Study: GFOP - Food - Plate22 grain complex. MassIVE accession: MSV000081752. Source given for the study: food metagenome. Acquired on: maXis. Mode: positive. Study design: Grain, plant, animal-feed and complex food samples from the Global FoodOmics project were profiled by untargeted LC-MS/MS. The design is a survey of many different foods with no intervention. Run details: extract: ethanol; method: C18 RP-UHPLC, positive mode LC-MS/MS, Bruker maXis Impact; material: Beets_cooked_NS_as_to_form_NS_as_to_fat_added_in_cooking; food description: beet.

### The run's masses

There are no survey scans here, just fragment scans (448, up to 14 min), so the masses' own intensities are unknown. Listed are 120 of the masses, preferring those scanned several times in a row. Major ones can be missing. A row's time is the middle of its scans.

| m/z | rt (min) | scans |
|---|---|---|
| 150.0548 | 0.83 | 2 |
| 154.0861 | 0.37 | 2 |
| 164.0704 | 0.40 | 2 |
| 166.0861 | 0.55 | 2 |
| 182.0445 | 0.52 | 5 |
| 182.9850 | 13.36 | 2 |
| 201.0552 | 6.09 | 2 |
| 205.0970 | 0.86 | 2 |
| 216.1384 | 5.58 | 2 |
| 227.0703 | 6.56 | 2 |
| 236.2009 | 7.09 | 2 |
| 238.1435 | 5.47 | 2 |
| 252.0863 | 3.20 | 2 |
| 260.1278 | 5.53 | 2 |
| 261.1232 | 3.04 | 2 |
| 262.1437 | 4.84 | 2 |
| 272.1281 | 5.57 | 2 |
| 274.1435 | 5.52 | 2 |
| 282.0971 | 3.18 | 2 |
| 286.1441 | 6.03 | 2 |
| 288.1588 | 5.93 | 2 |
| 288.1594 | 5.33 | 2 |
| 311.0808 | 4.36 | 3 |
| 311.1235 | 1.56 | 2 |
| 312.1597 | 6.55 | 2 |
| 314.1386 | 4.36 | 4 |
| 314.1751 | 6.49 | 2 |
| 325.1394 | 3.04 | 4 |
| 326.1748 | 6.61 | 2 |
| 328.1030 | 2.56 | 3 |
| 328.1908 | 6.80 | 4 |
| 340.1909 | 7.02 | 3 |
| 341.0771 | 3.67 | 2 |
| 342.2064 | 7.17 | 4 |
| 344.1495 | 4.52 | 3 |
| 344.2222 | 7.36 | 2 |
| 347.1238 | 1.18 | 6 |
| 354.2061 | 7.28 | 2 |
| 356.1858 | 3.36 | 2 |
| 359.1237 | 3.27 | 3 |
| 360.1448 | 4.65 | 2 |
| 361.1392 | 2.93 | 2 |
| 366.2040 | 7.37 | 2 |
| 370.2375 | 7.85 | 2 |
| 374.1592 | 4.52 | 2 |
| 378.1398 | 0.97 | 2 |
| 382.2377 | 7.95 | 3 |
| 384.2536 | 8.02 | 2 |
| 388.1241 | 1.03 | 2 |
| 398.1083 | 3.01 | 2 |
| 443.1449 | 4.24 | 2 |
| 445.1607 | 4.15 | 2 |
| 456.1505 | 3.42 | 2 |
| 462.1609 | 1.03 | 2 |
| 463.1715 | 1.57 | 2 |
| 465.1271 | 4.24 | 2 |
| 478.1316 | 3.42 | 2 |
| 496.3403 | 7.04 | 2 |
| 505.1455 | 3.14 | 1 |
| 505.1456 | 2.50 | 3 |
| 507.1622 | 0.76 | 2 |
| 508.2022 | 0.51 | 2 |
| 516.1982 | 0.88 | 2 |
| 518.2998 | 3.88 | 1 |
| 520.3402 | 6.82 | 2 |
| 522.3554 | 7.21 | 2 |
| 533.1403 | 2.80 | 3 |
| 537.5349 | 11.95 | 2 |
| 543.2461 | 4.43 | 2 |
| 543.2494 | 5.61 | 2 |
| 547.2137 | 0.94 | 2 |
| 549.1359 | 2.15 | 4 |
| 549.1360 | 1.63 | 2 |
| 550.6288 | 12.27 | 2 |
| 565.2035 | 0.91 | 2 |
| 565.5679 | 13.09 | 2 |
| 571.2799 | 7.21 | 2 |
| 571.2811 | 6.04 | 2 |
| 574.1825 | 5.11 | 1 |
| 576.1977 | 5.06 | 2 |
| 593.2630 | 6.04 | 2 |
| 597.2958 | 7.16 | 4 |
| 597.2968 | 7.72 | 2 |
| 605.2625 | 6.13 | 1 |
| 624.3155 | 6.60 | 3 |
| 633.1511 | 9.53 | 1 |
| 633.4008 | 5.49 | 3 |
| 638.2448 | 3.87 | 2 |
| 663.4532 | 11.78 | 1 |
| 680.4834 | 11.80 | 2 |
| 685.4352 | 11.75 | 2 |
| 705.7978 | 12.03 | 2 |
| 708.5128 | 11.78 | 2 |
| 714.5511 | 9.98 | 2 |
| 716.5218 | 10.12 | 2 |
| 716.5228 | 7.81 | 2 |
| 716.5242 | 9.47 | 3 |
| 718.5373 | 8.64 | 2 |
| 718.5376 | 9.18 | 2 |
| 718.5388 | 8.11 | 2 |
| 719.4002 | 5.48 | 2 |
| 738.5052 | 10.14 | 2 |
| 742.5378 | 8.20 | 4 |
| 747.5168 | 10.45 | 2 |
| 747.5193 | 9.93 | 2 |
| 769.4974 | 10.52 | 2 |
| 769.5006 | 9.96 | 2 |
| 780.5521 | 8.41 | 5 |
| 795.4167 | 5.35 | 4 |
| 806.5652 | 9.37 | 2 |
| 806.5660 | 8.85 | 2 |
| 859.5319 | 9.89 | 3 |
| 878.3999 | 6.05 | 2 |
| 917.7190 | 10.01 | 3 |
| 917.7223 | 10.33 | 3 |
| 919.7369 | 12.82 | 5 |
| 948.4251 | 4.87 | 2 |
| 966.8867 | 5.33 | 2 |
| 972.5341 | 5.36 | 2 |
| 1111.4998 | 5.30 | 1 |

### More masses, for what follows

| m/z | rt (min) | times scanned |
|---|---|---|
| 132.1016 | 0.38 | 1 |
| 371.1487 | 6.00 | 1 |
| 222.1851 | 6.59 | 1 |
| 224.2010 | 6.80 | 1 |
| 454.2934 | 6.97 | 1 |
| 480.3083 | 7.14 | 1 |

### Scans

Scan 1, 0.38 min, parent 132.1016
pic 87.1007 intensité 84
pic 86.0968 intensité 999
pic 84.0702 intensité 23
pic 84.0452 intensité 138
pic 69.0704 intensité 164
[M+H]+ of C6H13NO2; a weak lead is Leucine, CC(C)CC(N)C(=O)O or something close to it. Class: Carboxylic acids and derivatives.
Annotated peaks: 69.0704 = C5H9+ (loss of CH5NO2); 84.0452 = C4H6NO+; 86.0968 = C5H12N+ (loss of CH2O2)

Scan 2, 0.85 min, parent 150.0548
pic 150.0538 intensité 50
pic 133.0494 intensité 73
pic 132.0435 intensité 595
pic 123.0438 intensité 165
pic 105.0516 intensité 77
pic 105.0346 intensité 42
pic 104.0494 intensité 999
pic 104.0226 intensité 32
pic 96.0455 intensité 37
Likely 5,6-Dihydroxyindole, Oc1cc2cc[nH]c2cc1O (C8H7NO2, [M+H]+). Class: Indoles and derivatives.
Annotated peaks: 104.0494 = C7H6N+ (loss of CH2O2); 123.0438 = C7H7O2+ (loss of HCN); 132.0435 = C8H6NO+ (loss of H2O); 150.0538 = C8H8NO2+ (precursor)
Candidates for C8H7NO2 [M+H]+, with the chance of each: 5,6-Dihydroxyindole, Oc1cc2cc[nH]c2cc1O 0.71; something else 0.29

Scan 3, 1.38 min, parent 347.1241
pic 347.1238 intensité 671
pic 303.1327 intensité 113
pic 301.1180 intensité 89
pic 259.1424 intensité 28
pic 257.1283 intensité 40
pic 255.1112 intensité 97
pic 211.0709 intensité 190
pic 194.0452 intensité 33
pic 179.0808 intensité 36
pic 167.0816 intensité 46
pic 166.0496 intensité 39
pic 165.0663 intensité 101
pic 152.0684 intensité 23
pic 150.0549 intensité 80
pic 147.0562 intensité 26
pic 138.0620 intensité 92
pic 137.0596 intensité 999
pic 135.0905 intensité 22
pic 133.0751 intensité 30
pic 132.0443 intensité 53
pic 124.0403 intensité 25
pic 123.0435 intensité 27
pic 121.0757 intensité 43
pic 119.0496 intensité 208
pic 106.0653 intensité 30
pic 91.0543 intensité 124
Likely Miraxanthin V, O=C(O)C1=CC(=CC=NCCc2ccc(O)c(O)c2)CC(C(=O)O)N1 (C17H18N2O6, [M+H]+). Class: Carboxylic acids and derivatives.
Annotated peaks: 91.0543 = C7H7+ benzyl/tropylium; 119.0496 = C8H7O+; 121.0757 = C7H9N2+; 132.0443 = C8H6NO+; 137.0596 = C8H9O2+ (piece *CCc1ccc(O)c(O)c1); 150.0549 = C8H8NO2+; 165.0663 = C8H9N2O2+; 167.0816 = C8H11N2O2+; 211.0709 = C9H11N2O4+ (piece *N=CC=C1C=C(C(=O)O)NC(C(=O)O)C1); 257.1283 = C15H17N2O2+ (loss of C2H2O4); 301.1180 = C16H17N2O4+ (loss of CH2O2); 303.1327 = C16H19N2O4+ (loss of CO2); 347.1238 = C17H19N2O6+ (precursor)
Candidates for C17H18N2O6 [M+H]+, with the chance of each: Miraxanthin V, O=C(O)C1=CC(=CC=NCCc2ccc(O)c(O)c2)CC(C(=O)O)N1 0.77; something else 0.23

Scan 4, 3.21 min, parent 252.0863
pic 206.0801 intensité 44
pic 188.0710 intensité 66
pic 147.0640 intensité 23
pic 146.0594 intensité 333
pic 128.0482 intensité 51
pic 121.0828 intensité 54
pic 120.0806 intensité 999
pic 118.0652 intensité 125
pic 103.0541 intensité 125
[M+H]+ of C12H13NO5; best candidate, uncertain: n-carboxyacetyl-d-phenylalanine, O=C(O)CC(=O)NC(Cc1ccccc1)C(=O)O.
Annotated peaks: 103.0541 = C8H7+; 118.0652 = C8H8N+; 120.0806 = C8H10N+; 146.0594 = C9H8NO+; 188.0710 = C11H10NO2+ (loss of CH2O2 + H2O); 206.0801 = C11H12NO3+ (loss of CH2O2)
Candidates for C12H13NO5 [M+H]+, with the chance of each: n-carboxyacetyl-d-phenylalanine, O=C(O)CC(=O)NC(Cc1ccccc1)C(=O)O 0.52; something else 0.48

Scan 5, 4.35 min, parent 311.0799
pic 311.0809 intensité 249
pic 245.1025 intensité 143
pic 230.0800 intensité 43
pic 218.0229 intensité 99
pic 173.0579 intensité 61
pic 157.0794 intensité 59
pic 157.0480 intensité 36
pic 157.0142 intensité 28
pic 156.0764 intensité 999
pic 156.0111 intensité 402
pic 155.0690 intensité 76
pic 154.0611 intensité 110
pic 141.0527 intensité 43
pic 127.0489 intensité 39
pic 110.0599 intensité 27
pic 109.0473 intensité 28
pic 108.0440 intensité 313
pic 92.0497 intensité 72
Likely Sulfadimethoxine, COc1cc(NS(=O)(=O)c2ccc(N)cc2)nc(OC)n1 (C12H14N4O4S, [M+H]+). Class: Benzene and substituted derivatives.
Annotated peaks: 92.0497 = C6H6N+ (piece *c1ccc(N)cc1); 108.0440 = C6H6NO+; 154.0611 = C6H8N3O2+ (piece *Nc1cc(OC)nc(OC)n1); 156.0111 = C6H6NO2S+ (piece *S(=O)(=O)c1ccc(N)cc1); 156.0764 = C6H10N3O2+ (piece *Nc1cc(OC)nc(OC)n1); 218.0229 = C6H8N3O4S+ (piece *S(=O)(=O)Nc1cc(OC)nc(OC)n1); 245.1025 = C12H13N4O2+ (loss of H2O2S); 311.0809 = C12H15N4O4S+ (precursor)
Candidates for C12H14N4O4S [M+H]+, with the chance of each: Sulfadimethoxine, COc1cc(NS(=O)(=O)c2ccc(N)cc2)nc(OC)n1 0.79; sulphamoprine, COc1cc(OC)nc(NS(=O)(=O)c2ccc(N)cc2)n1 0.09; Sulfadoxine, COc1ncnc(NS(=O)(=O)c2ccc(N)cc2)c1OC 0.05; something else 0.07

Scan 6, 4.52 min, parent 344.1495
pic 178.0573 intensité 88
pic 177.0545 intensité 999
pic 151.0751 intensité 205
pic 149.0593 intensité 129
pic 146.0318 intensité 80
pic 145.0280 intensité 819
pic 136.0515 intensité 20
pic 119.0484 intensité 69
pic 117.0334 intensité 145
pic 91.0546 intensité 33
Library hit: n-feruloyl-3-methoxytyramine; C19H21NO5; [M+H]+; COc1cc(C=CC(O)=NCCc2ccc(O)c(OC)c2)ccc1O. (Phenylpropanoids and polyketides / Cinnamic acids and derivatives).
Annotated peaks: 117.0334 = C8H5O+; 119.0484 = C8H7O+; 145.0280 = C9H5O2+; 149.0593 = C9H9O2+; 151.0751 = C9H11O2+; 177.0545 = C10H9O3+

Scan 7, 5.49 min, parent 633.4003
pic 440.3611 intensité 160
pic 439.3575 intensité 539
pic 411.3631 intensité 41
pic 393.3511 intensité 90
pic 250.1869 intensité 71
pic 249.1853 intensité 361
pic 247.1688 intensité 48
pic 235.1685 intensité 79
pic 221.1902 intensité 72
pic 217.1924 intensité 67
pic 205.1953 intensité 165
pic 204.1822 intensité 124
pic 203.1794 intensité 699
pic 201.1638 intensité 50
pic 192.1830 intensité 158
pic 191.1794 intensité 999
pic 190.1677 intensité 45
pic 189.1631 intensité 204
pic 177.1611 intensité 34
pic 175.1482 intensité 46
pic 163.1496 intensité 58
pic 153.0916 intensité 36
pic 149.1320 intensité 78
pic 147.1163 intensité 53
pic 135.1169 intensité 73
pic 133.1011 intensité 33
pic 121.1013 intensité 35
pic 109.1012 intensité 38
Likely Calenduloside E, CC1(C)CCC2(C(=O)O)CCC3(C)C(=CCC4C5(C)CCC(OC6OC(C(=O)O)C(O)C(O)C6O)C(C)(C)C5CCC43C)C2C1 or a close isomer (C36H56O9, [M+H]+). Class: Prenol lipids.
Annotated peaks: 135.1169 = C10H15+; 147.1163 = C11H15+; 149.1320 = C11H17+; 175.1482 = C13H19+; 189.1631 = C14H21+; 191.1794 = C14H23+; 201.1638 = C15H21+; 203.1794 = C15H23+; 205.1953 = C15H25+; 221.1902 = C15H25O+; 235.1685 = C15H23O2+; 247.1688 = C16H23O2+; 249.1853 = C16H25O2+; 393.3511 = C29H45+; 411.3631 = C29H47O+; 439.3575 = C30H47O2+

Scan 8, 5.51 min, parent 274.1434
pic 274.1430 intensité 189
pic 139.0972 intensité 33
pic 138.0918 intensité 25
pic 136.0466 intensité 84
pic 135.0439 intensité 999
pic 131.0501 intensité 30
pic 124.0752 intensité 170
Likely Piperamide-C5:1, O=C(C=CCCc1ccc2c(c1)OCO2)N1CCCC1 (C16H19NO3, [M+H]+). Class: Benzodioxoles.
Annotated peaks: 124.0752 = C7H10NO+ (piece *C=CC(=O)N1CCCC1); 135.0439 = C8H7O2+ methylenedioxybenzyl or methoxybenzoyl; 274.1430 = C16H20NO3+ (precursor)
Candidates for C16H19NO3 [M+H]+, with the chance of each: Piperamide-C5:1, O=C(C=CCCc1ccc2c(c1)OCO2)N1CCCC1 0.71; something else 0.29

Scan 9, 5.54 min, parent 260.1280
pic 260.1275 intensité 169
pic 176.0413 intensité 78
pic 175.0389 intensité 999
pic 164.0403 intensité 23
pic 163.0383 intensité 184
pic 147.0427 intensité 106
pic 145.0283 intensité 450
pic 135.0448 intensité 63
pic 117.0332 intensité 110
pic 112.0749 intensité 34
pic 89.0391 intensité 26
Ilepcimide, C15H17NO3, [M+H]+, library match (level 2). SMILES O=C(C=Cc1ccc2c(c1)OCO2)N1CCCCC1. (Cinnamic acids and derivatives).
Annotated peaks: 89.0391 = C7H5+; 112.0749 = C6H10NO+ (piece *C(=O)N1CCCCC1); 117.0332 = C8H5O+; 135.0448 = C8H7O2+; 145.0283 = C9H5O2+; 163.0383 = C9H7O3+ caffeoyl acylium; 175.0389 = C10H7O3+ (piece *C(=O)C=Cc1ccc2c(c1)OCO2); 260.1275 = C15H18NO3+ (precursor)

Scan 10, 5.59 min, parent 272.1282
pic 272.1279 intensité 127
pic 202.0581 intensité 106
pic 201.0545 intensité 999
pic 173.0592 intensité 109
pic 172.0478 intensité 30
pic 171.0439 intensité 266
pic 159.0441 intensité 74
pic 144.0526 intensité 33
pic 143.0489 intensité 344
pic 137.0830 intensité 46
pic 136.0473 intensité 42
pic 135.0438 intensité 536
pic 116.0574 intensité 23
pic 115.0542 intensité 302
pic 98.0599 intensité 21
Neutral formula C16H17NO3 ([M+H]+); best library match Piperyline, SMILES O=C(C=CC=Cc1ccc2c(c1)OCO2)N1CCCC1. (Organoheterocyclic compounds > Benzodioxoles).
Annotated peaks: 98.0599 = C5H8NO+ (piece *C(=O)N1CCCC1); 115.0542 = C9H7+; 135.0438 = C8H7O2+; 143.0489 = C10H7O+; 159.0441 = C10H7O2+; 171.0439 = C11H7O2+; 173.0592 = C11H9O2+ (piece *C=CC=Cc1ccc2c(c1)OCO2); 201.0545 = C12H9O3+ (piece *C(=O)C=CC=Cc1ccc2c(c1)OCO2); 272.1279 = C16H18NO3+ (precursor)

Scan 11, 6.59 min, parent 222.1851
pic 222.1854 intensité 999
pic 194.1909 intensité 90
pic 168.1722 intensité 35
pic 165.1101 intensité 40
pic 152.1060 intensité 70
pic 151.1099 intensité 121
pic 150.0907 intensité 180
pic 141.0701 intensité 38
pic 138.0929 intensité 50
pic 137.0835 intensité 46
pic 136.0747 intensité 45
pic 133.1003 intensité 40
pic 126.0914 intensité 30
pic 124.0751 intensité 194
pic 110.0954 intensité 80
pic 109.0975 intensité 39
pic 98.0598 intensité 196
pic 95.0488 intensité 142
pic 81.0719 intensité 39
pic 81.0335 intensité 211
Likely the lipid FA 10:2 amide of pyrrolidine (C14H23NO, [M+H]+).
Annotated peaks: 81.0335 = C5H5O+; 95.0488 = C6H7O+; 98.0598 = C5H8NO+; 110.0954 = C7H12N+; 124.0751 = C7H10NO+ (loss of C7H14); 126.0914 = C7H12NO+ (loss of C7H12); 133.1003 = C10H13+ (loss of C4H11NO); 136.0747 = C8H10NO+ (loss of C6H14); 137.0835 = C8H11NO+•; 150.0907 = C9H12NO+ (loss of C5H12); 152.1060 = C9H14NO+ (loss of C5H10); 194.1909 = C13H24N+ (loss of CO); 222.1854 = C14H24NO+ (precursor)

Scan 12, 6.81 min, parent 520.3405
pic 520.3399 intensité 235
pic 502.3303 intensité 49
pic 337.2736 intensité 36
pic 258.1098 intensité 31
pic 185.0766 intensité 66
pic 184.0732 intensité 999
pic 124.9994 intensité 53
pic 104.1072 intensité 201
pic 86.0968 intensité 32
LPC 18:2, C26H50NO7P, [M+H]+; lysophosphatidylcholine by its class-specific fragments.
Annotated peaks: 104.1072 = C5H14NO+; 124.9994 = C2H6O4P+; 184.0732 = C5H15NO4P+; 502.3303 = C26H49NO6P+ (loss of H2O); 520.3399 = C26H51NO7P+ (precursor)

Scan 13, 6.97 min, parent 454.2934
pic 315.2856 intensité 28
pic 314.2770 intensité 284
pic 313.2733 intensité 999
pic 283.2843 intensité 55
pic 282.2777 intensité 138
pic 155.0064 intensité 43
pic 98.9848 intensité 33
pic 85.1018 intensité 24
[M+H]+ of LPE 16:0, C21H44NO7P (rule-based lipid annotation). Branching and the place of the chain on the backbone are not determined.
Annotated peaks: 282.2777 = C18H36NO+; 313.2733 = C19H37O3+

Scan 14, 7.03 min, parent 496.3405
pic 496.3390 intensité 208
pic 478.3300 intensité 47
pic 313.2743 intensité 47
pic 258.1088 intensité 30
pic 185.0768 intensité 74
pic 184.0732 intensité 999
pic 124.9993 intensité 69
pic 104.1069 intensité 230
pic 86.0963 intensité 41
Fragments are those of a lysophosphatidylcholine. Mass fits LPC 16:0, C24H50NO7P, as [M+H]+.
Annotated peaks: 86.0963 = C5H12N+; 104.1069 = C5H14NO+; 124.9993 = C2H6O4P+; 184.0732 = C5H15NO4P+; 313.2743 = C19H37O3+; 478.3300 = C24H49NO6P+ (loss of H2O); 496.3390 = C24H51NO7P+ (precursor)

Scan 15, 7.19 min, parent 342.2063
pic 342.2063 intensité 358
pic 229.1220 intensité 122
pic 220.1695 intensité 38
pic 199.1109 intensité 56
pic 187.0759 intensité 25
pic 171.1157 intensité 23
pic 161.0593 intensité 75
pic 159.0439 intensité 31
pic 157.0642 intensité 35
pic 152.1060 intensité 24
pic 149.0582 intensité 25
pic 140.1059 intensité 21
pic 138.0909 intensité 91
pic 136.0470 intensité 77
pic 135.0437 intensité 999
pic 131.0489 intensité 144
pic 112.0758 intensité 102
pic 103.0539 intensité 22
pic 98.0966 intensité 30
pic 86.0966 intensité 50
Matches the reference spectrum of Pipernonaline. Formula C21H27NO3, ion [M+H]+, structure O=C(C=CCCCCC=Cc1ccc2c(c1)OCO2)N1CCCCC1. Class: Organoheterocyclic compounds / Benzodioxoles.
Annotated peaks: 86.0966 = C5H12N+ (piece *N1CCCCC1); 98.0966 = C6H12N+; 103.0539 = C8H7+; 112.0758 = C6H10NO+ (piece *C(=O)N1CCCCC1); 131.0489 = C9H7O+; 135.0437 = C8H7O2+; 138.0909 = C8H12NO+ (piece *C=CC(=O)N1CCCCC1); 140.1059 = C8H14NO+ (piece *C=CC(=O)N1CCCCC1); 152.1060 = C9H14NO+ (piece *CC=CC(=O)N1CCCCC1); 157.0642 = C11H9O+; 159.0439 = C10H7O2+; 161.0593 = C10H9O2+ (piece *CC=Cc1ccc2c(c1)OCO2); 171.1157 = C13H15+; 187.0759 = C12H11O2+; 199.1109 = C14H15O+; 220.1695 = C14H22NO+ (piece *C=CCCCCC=CC(=O)N1CCCCC1); 229.1220 = C15H17O2+ (piece *C=CCCCCC=Cc1ccc2c(c1)OCO2); 342.2063 = C21H28NO3+ (precursor)

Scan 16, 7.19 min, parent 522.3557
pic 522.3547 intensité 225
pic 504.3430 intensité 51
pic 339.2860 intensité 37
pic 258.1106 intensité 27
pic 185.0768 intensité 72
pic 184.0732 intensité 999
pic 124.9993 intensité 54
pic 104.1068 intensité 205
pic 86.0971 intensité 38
[M+H]+ of LPC 18:1, C26H52NO7P (rule-based lipid annotation).
Annotated peaks: 104.1068 = C5H14NO+; 124.9993 = C2H6O4P+; 184.0732 = C5H15NO4P+; 504.3430 = C26H51NO6P+ (loss of H2O); 522.3547 = C26H53NO7P+ (precursor)

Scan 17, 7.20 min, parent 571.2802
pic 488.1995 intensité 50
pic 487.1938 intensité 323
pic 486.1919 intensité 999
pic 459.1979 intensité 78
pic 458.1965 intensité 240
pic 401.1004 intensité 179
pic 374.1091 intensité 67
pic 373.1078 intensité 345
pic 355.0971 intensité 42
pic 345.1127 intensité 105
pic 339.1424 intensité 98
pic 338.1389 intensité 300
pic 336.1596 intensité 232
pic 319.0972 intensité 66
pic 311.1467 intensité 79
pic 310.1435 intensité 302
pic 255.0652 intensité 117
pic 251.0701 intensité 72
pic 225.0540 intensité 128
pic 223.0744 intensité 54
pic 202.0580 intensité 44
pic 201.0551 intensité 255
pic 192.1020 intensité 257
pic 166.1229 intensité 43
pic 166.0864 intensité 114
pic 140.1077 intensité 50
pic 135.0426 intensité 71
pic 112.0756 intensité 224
[M+H]+ of C34H38N2O6; a weak lead is O=C(C1C=CC(c2ccc3c(c2)OCO3)C(C=Cc2ccc3c(c2)OCO3)C1C(=O)N1CCCCC1)N1CCCCC1 or something close to it. Class: Benzodioxoles.
Annotated peaks: 112.0756 = C6H10NO+; 140.1077 = C8H14NO+; 166.0864 = C9H12NO2+; 166.1229 = C10H16NO+; 192.1020 = C11H14NO2+; 201.0551 = C12H9O3+; 223.0744 = C15H11O2+; 225.0540 = C14H9O3+; 251.0701 = C16H11O3+; 255.0652 = C15H11O4+; 310.1435 = C19H20NO3+; 319.0972 = C20H15O4+; 336.1596 = C21H22NO3+; 338.1389 = C20H20NO4+; 345.1127 = C22H17O4+; 355.0971 = C23H15O4+; 373.1078 = C23H17O5+; 401.1004 = C24H17O6+; 458.1965 = C28H28NO5+; 486.1919 = C29H28NO6+ (loss of C5H11N)
Candidates for C34H38N2O6 [M+H]+, with the chance of each: O=C(C1C=CC(c2ccc3c(c2)OCO3)C(C=Cc2ccc3c(c2)OCO3)C1C(=O)N1CCCCC1)N1CCCCC1 0.29; O=C(C1C=CC(c2ccc3c(c2)OCO3)C(C(=O)N2CCCCC2)C1C=Cc1ccc2c(c1)OCO2)N1CCCCC1 0.13; Pipercyclobutanamide A(rel), O=C(C=CC1C(C=Cc2ccc3c(c2)OCO3)C(C(=O)N2CCCCC2)C1c1ccc2c(c1)OCO2)N1CCCCC1 0.05; O=C(C=CC1C(c2ccc3c(c2)OCO3)C=CC(C(=O)N2CCCCC2)C1c1ccc2c(c1)OCO2)N1CCCCC1 0.05; O=C(C1C(C=Cc2ccc3c(c2)OCO3)C(C=Cc2ccc3c(c2)OCO3)C1C(=O)N1CCCCC1)N1CCCCC1 0.03; something else 0.45

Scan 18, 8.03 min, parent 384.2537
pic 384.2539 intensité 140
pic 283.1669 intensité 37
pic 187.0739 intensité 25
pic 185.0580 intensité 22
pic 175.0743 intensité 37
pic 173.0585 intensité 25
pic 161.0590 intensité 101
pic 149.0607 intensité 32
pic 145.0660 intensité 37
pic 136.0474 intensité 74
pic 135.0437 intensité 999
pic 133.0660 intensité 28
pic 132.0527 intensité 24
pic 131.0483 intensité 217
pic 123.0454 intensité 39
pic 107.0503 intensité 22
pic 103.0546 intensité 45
[M+H]+ of guineensine (C24H33NO3); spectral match. CC(C)CNC(=O)C=CC=CCCCCCCC=Cc1ccc2c(c1)OCO2 The spectrum does not place double bonds or branches. Compound class: Organoheterocyclic compounds / Benzodioxoles.
Annotated peaks: 103.0546 = C8H7+; 131.0483 = C9H7O+; 135.0437 = C8H7O2+; 161.0590 = C10H9O2+; 173.0585 = C11H9O2+; 175.0743 = C11H11O2+; 384.2539 = C24H34NO3+ (precursor)

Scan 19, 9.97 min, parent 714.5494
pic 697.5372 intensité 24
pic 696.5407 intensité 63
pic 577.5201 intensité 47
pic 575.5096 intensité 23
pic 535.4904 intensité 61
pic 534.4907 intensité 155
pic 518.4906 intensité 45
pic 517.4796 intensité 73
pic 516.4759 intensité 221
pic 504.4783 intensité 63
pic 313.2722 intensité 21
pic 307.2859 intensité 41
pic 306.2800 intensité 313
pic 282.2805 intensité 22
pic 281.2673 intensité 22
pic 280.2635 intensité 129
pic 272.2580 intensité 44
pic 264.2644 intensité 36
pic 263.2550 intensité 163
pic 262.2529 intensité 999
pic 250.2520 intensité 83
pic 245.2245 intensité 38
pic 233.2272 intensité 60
Tentatively the lipid HexCer 34:2;O3 (C40H75NO9, [M+H]+).
Annotated peaks: 250.2520 = C17H32N+; 262.2529 = C18H32N+; 272.2580 = C16H34NO2+; 280.2635 = C18H34NO+; 306.2800 = C20H36NO+; 504.4783 = C33H62NO2+; 516.4759 = C34H62NO2+; 518.4906 = C34H64NO2+; 577.5201 = C37H69O4+; 696.5407 = C40H74NO8+ (loss of H2O)

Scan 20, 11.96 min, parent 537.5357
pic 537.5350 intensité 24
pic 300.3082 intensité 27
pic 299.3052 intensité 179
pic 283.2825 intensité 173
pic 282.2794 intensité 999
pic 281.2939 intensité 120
[M+H]+ of C34H68N2O2; a weak lead is N-[2-(hexadecanoylamino)ethyl]hexadecanamide, CCCCCCCCCCCCCCCC(=O)NCCNC(=O)CCCCCCCCCCCCCCC or something close to it. Class: Fatty Acyls.
Annotated peaks: 281.2939 = C18H37N2+; 282.2794 = C18H36NO+; 299.3052 = C18H39N2O+; 537.5350 = C34H69N2O2+ (precursor)

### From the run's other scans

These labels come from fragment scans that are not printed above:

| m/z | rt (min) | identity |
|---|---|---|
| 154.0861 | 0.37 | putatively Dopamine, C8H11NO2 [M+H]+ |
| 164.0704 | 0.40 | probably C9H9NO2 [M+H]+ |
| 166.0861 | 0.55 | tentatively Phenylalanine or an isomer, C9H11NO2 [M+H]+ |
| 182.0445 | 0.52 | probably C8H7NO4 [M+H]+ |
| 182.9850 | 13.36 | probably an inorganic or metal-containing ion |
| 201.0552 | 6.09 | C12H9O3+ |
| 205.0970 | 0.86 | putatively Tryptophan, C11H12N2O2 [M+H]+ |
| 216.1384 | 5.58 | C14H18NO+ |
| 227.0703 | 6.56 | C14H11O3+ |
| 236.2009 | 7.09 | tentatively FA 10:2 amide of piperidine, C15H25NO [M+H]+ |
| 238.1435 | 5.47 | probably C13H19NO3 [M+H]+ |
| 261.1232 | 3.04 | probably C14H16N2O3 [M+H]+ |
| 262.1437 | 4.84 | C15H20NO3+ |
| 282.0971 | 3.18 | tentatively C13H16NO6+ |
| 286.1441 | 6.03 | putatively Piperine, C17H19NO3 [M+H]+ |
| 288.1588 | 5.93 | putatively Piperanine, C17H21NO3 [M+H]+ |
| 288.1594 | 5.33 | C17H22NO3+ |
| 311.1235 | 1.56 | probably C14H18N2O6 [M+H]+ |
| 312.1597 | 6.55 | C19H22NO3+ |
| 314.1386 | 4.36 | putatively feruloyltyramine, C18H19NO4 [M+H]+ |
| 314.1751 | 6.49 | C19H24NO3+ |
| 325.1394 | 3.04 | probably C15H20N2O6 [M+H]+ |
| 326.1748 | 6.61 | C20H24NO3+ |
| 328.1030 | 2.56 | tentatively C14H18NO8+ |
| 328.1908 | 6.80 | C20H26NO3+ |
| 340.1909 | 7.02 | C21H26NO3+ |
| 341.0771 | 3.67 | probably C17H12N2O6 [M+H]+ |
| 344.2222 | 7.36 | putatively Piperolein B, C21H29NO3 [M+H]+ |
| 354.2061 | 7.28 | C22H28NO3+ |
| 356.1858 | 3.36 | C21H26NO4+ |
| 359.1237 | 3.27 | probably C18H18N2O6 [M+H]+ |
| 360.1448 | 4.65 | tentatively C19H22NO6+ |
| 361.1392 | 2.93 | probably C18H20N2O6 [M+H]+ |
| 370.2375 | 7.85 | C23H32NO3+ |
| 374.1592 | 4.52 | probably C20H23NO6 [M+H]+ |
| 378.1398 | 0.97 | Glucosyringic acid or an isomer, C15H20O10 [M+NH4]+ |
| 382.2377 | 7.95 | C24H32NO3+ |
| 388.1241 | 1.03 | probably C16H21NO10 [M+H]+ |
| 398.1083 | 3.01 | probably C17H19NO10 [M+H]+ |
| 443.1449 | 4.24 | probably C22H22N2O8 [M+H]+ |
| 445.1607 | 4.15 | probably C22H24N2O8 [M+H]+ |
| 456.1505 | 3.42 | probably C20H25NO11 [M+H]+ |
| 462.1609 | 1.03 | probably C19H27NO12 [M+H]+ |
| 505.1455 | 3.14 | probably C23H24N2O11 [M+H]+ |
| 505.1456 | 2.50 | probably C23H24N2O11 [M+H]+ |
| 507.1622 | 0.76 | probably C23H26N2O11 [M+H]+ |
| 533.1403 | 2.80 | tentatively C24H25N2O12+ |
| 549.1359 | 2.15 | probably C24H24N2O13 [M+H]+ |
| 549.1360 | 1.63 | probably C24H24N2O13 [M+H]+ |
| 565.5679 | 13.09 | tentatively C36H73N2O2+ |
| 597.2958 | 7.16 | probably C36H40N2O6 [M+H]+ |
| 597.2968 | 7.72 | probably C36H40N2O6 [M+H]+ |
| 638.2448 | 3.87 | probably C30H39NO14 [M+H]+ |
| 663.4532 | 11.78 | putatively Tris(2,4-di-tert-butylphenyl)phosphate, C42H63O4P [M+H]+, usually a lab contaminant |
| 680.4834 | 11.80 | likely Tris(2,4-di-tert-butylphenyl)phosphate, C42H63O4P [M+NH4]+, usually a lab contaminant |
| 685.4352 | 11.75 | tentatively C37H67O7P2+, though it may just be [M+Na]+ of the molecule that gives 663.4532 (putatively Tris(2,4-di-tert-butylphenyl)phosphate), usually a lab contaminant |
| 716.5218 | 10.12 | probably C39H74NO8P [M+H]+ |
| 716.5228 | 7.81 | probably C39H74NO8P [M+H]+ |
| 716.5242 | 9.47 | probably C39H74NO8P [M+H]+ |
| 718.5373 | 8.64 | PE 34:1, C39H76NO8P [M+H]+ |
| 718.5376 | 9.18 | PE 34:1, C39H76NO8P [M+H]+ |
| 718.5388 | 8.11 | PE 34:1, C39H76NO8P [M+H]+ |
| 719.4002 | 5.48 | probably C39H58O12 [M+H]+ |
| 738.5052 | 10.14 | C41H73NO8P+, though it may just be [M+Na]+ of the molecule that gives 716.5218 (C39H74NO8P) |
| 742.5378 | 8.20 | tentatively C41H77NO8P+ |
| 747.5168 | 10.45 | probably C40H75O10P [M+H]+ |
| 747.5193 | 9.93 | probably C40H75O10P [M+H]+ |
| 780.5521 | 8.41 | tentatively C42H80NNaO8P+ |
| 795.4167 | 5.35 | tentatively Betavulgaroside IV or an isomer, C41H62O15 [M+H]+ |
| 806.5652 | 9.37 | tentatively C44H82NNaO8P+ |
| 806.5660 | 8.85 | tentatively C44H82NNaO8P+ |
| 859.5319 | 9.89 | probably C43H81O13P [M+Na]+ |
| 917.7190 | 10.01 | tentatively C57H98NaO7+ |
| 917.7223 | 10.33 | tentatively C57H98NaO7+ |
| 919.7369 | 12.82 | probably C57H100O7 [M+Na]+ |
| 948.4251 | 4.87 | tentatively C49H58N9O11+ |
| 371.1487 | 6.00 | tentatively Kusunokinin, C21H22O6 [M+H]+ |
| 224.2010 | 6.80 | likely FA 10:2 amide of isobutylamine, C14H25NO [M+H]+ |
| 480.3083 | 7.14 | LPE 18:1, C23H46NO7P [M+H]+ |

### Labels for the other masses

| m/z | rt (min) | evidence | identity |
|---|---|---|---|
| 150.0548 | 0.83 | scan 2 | likely 5,6-Dihydroxyindole, C8H7NO2 [M+H]+ |
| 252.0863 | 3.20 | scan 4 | tentatively n-carboxyacetyl-d-phenylalanine, C12H13NO5 [M+H]+ |
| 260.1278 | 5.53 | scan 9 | putatively Ilepcimide, C15H17NO3 [M+H]+ |
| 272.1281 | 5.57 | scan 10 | putatively Piperyline, C16H17NO3 [M+H]+ |
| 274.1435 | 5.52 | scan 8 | likely Piperamide-C5:1, C16H19NO3 [M+H]+ |
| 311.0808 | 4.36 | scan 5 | likely Sulfadimethoxine, C12H14N4O4S [M+H]+, often an added standard |
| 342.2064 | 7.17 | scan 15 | putatively Pipernonaline, C21H27NO3 [M+H]+ |
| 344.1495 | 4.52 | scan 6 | putatively n-feruloyl-3-methoxytyramine, C19H21NO5 [M+H]+ |
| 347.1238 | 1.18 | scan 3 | likely Miraxanthin V, C17H18N2O6 [M+H]+ |
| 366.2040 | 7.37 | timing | probably [M+Na]+ of the molecule that gives 344.2222 (putatively Piperolein B) |
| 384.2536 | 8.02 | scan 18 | putatively guineensine or an isomer, C24H33NO3 [M+H]+ |
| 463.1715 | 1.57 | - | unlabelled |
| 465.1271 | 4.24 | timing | probably [M+Na]+ of the molecule that gives 443.1449 (C22H22N2O8) |
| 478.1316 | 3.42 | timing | probably [M+Na]+ of the molecule that gives 456.1505 (C20H25NO11) |
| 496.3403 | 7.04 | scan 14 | LPC 16:0, C24H50NO7P [M+H]+ |
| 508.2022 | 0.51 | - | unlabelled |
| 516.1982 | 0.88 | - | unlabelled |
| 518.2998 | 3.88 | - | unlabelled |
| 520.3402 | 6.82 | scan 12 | LPC 18:2, C26H50NO7P [M+H]+ |
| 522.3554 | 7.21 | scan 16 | LPC 18:1, C26H52NO7P [M+H]+ |
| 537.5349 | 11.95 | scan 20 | tentatively N-[2-(hexadecanoylamino)ethyl]hexadecanamide or an isomer, C34H68N2O2 [M+H]+, usually a lab contaminant |
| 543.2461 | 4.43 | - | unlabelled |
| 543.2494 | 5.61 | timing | probably [2M+H]+ of the molecule that gives 272.1281 (putatively Piperyline) |
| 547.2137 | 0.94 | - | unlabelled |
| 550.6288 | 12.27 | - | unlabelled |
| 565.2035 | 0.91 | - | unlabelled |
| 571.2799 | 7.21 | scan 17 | tentatively O=C(C1C=CC(c2ccc3c(c2)OCO3)C(C=Cc2ccc3c(c2)OCO3)C1C(=O)N1CCCCC1)N1CCCCC1 or an isomer, C34H38N2O6 [M+H]+ |
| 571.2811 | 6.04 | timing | probably [2M+H]+ of the molecule that gives 286.1441 (putatively Piperine) |
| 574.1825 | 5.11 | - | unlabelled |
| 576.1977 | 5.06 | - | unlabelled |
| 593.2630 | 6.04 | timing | probably [2M+Na]+ of the molecule that gives 286.1441 (putatively Piperine) |
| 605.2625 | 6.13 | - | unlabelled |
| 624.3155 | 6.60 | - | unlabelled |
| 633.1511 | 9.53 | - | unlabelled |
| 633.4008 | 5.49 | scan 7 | likely Calenduloside E or an isomer, C36H56O9 [M+H]+ |
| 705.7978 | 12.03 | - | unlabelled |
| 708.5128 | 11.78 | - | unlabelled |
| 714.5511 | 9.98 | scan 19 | tentatively HexCer 34:2;O3, C40H75NO9 [M+H]+ |
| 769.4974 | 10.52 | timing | probably [M+Na]+ of the molecule that gives 747.5168 (C40H75O10P) |
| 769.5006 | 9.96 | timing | probably [M+Na]+ of the molecule that gives 747.5193 (C40H75O10P) |
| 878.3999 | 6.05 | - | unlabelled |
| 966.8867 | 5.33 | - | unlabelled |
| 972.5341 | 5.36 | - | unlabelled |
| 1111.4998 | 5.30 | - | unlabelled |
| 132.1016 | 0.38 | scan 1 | tentatively Leucine or an isomer, C6H13NO2 [M+H]+ |
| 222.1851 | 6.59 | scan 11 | likely FA 10:2 amide of pyrrolidine, C14H23NO [M+H]+ |
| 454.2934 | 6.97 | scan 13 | LPE 16:0, C21H44NO7P [M+H]+ |

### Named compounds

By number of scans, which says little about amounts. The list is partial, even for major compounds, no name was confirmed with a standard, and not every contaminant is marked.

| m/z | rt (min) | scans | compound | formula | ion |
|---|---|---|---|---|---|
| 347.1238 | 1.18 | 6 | likely Miraxanthin V | C17H18N2O6 | [M+H]+ |
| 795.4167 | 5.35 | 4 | tentatively Betavulgaroside IV or an isomer | C41H62O15 | [M+H]+ |
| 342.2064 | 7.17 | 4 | putatively Pipernonaline | C21H27NO3 | [M+H]+ |
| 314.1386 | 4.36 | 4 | putatively feruloyltyramine | C18H19NO4 | [M+H]+ |
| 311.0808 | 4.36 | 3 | likely Sulfadimethoxine, often an added standard | C12H14N4O4S | [M+H]+ |
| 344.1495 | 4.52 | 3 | putatively n-feruloyl-3-methoxytyramine | C19H21NO5 | [M+H]+ |
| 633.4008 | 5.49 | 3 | likely Calenduloside E or an isomer | C36H56O9 | [M+H]+ |
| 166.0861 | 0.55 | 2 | tentatively Phenylalanine or an isomer | C9H11NO2 | [M+H]+ |
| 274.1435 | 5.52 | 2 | likely Piperamide-C5:1 | C16H19NO3 | [M+H]+ |
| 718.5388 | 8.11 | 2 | PE 34:1 | C39H76NO8P | [M+H]+ |
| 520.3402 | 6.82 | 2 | LPC 18:2 | C26H50NO7P | [M+H]+ |
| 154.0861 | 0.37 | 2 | putatively Dopamine | C8H11NO2 | [M+H]+ |
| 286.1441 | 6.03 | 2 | putatively Piperine | C17H19NO3 | [M+H]+ |
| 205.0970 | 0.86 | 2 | putatively Tryptophan | C11H12N2O2 | [M+H]+ |
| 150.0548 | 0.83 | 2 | likely 5,6-Dihydroxyindole | C8H7NO2 | [M+H]+ |
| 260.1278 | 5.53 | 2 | putatively Ilepcimide | C15H17NO3 | [M+H]+ |
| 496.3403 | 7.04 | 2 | LPC 16:0 | C24H50NO7P | [M+H]+ |
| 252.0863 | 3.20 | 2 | tentatively n-carboxyacetyl-d-phenylalanine | C12H13NO5 | [M+H]+ |
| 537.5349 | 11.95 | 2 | tentatively N-[2-(hexadecanoylamino)ethyl]hexadecanamide or an isomer, usually a lab contaminant | C34H68N2O2 | [M+H]+ |
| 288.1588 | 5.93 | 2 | putatively Piperanine | C17H21NO3 | [M+H]+ |
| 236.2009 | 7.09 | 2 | tentatively FA 10:2 amide of piperidine | C15H25NO | [M+H]+ |
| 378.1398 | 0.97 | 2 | Glucosyringic acid or an isomer | C15H20O10 | [M+NH4]+ |
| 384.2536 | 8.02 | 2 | putatively guineensine or an isomer | C24H33NO3 | [M+H]+ |
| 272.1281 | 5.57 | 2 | putatively Piperyline | C16H17NO3 | [M+H]+ |
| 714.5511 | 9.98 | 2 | tentatively HexCer 34:2;O3 | C40H75NO9 | [M+H]+ |
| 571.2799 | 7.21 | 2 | tentatively O=C(C1C=CC(c2ccc3c(c2)OCO3)C(C=Cc2ccc3c(c2)OCO3)C1C(=O)N1CCCCC1)N1CCCCC1 or an isomer | C34H38N2O6 | [M+H]+ |
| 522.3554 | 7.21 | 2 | LPC 18:1 | C26H52NO7P | [M+H]+ |
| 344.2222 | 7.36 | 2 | putatively Piperolein B | C21H29NO3 | [M+H]+ |
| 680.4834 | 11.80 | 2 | likely Tris(2,4-di-tert-butylphenyl)phosphate, usually a lab contaminant | C42H63O4P | [M+NH4]+ |
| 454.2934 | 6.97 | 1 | LPE 16:0 | C21H44NO7P | [M+H]+ |
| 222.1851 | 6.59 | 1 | likely FA 10:2 amide of pyrrolidine | C14H23NO | [M+H]+ |
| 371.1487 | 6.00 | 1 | tentatively Kusunokinin | C21H22O6 | [M+H]+ |
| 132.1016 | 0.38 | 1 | tentatively Leucine or an isomer | C6H13NO2 | [M+H]+ |
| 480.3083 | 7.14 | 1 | LPE 18:1 | C23H46NO7P | [M+H]+ |
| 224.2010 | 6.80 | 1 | likely FA 10:2 amide of isobutylamine | C14H25NO | [M+H]+ |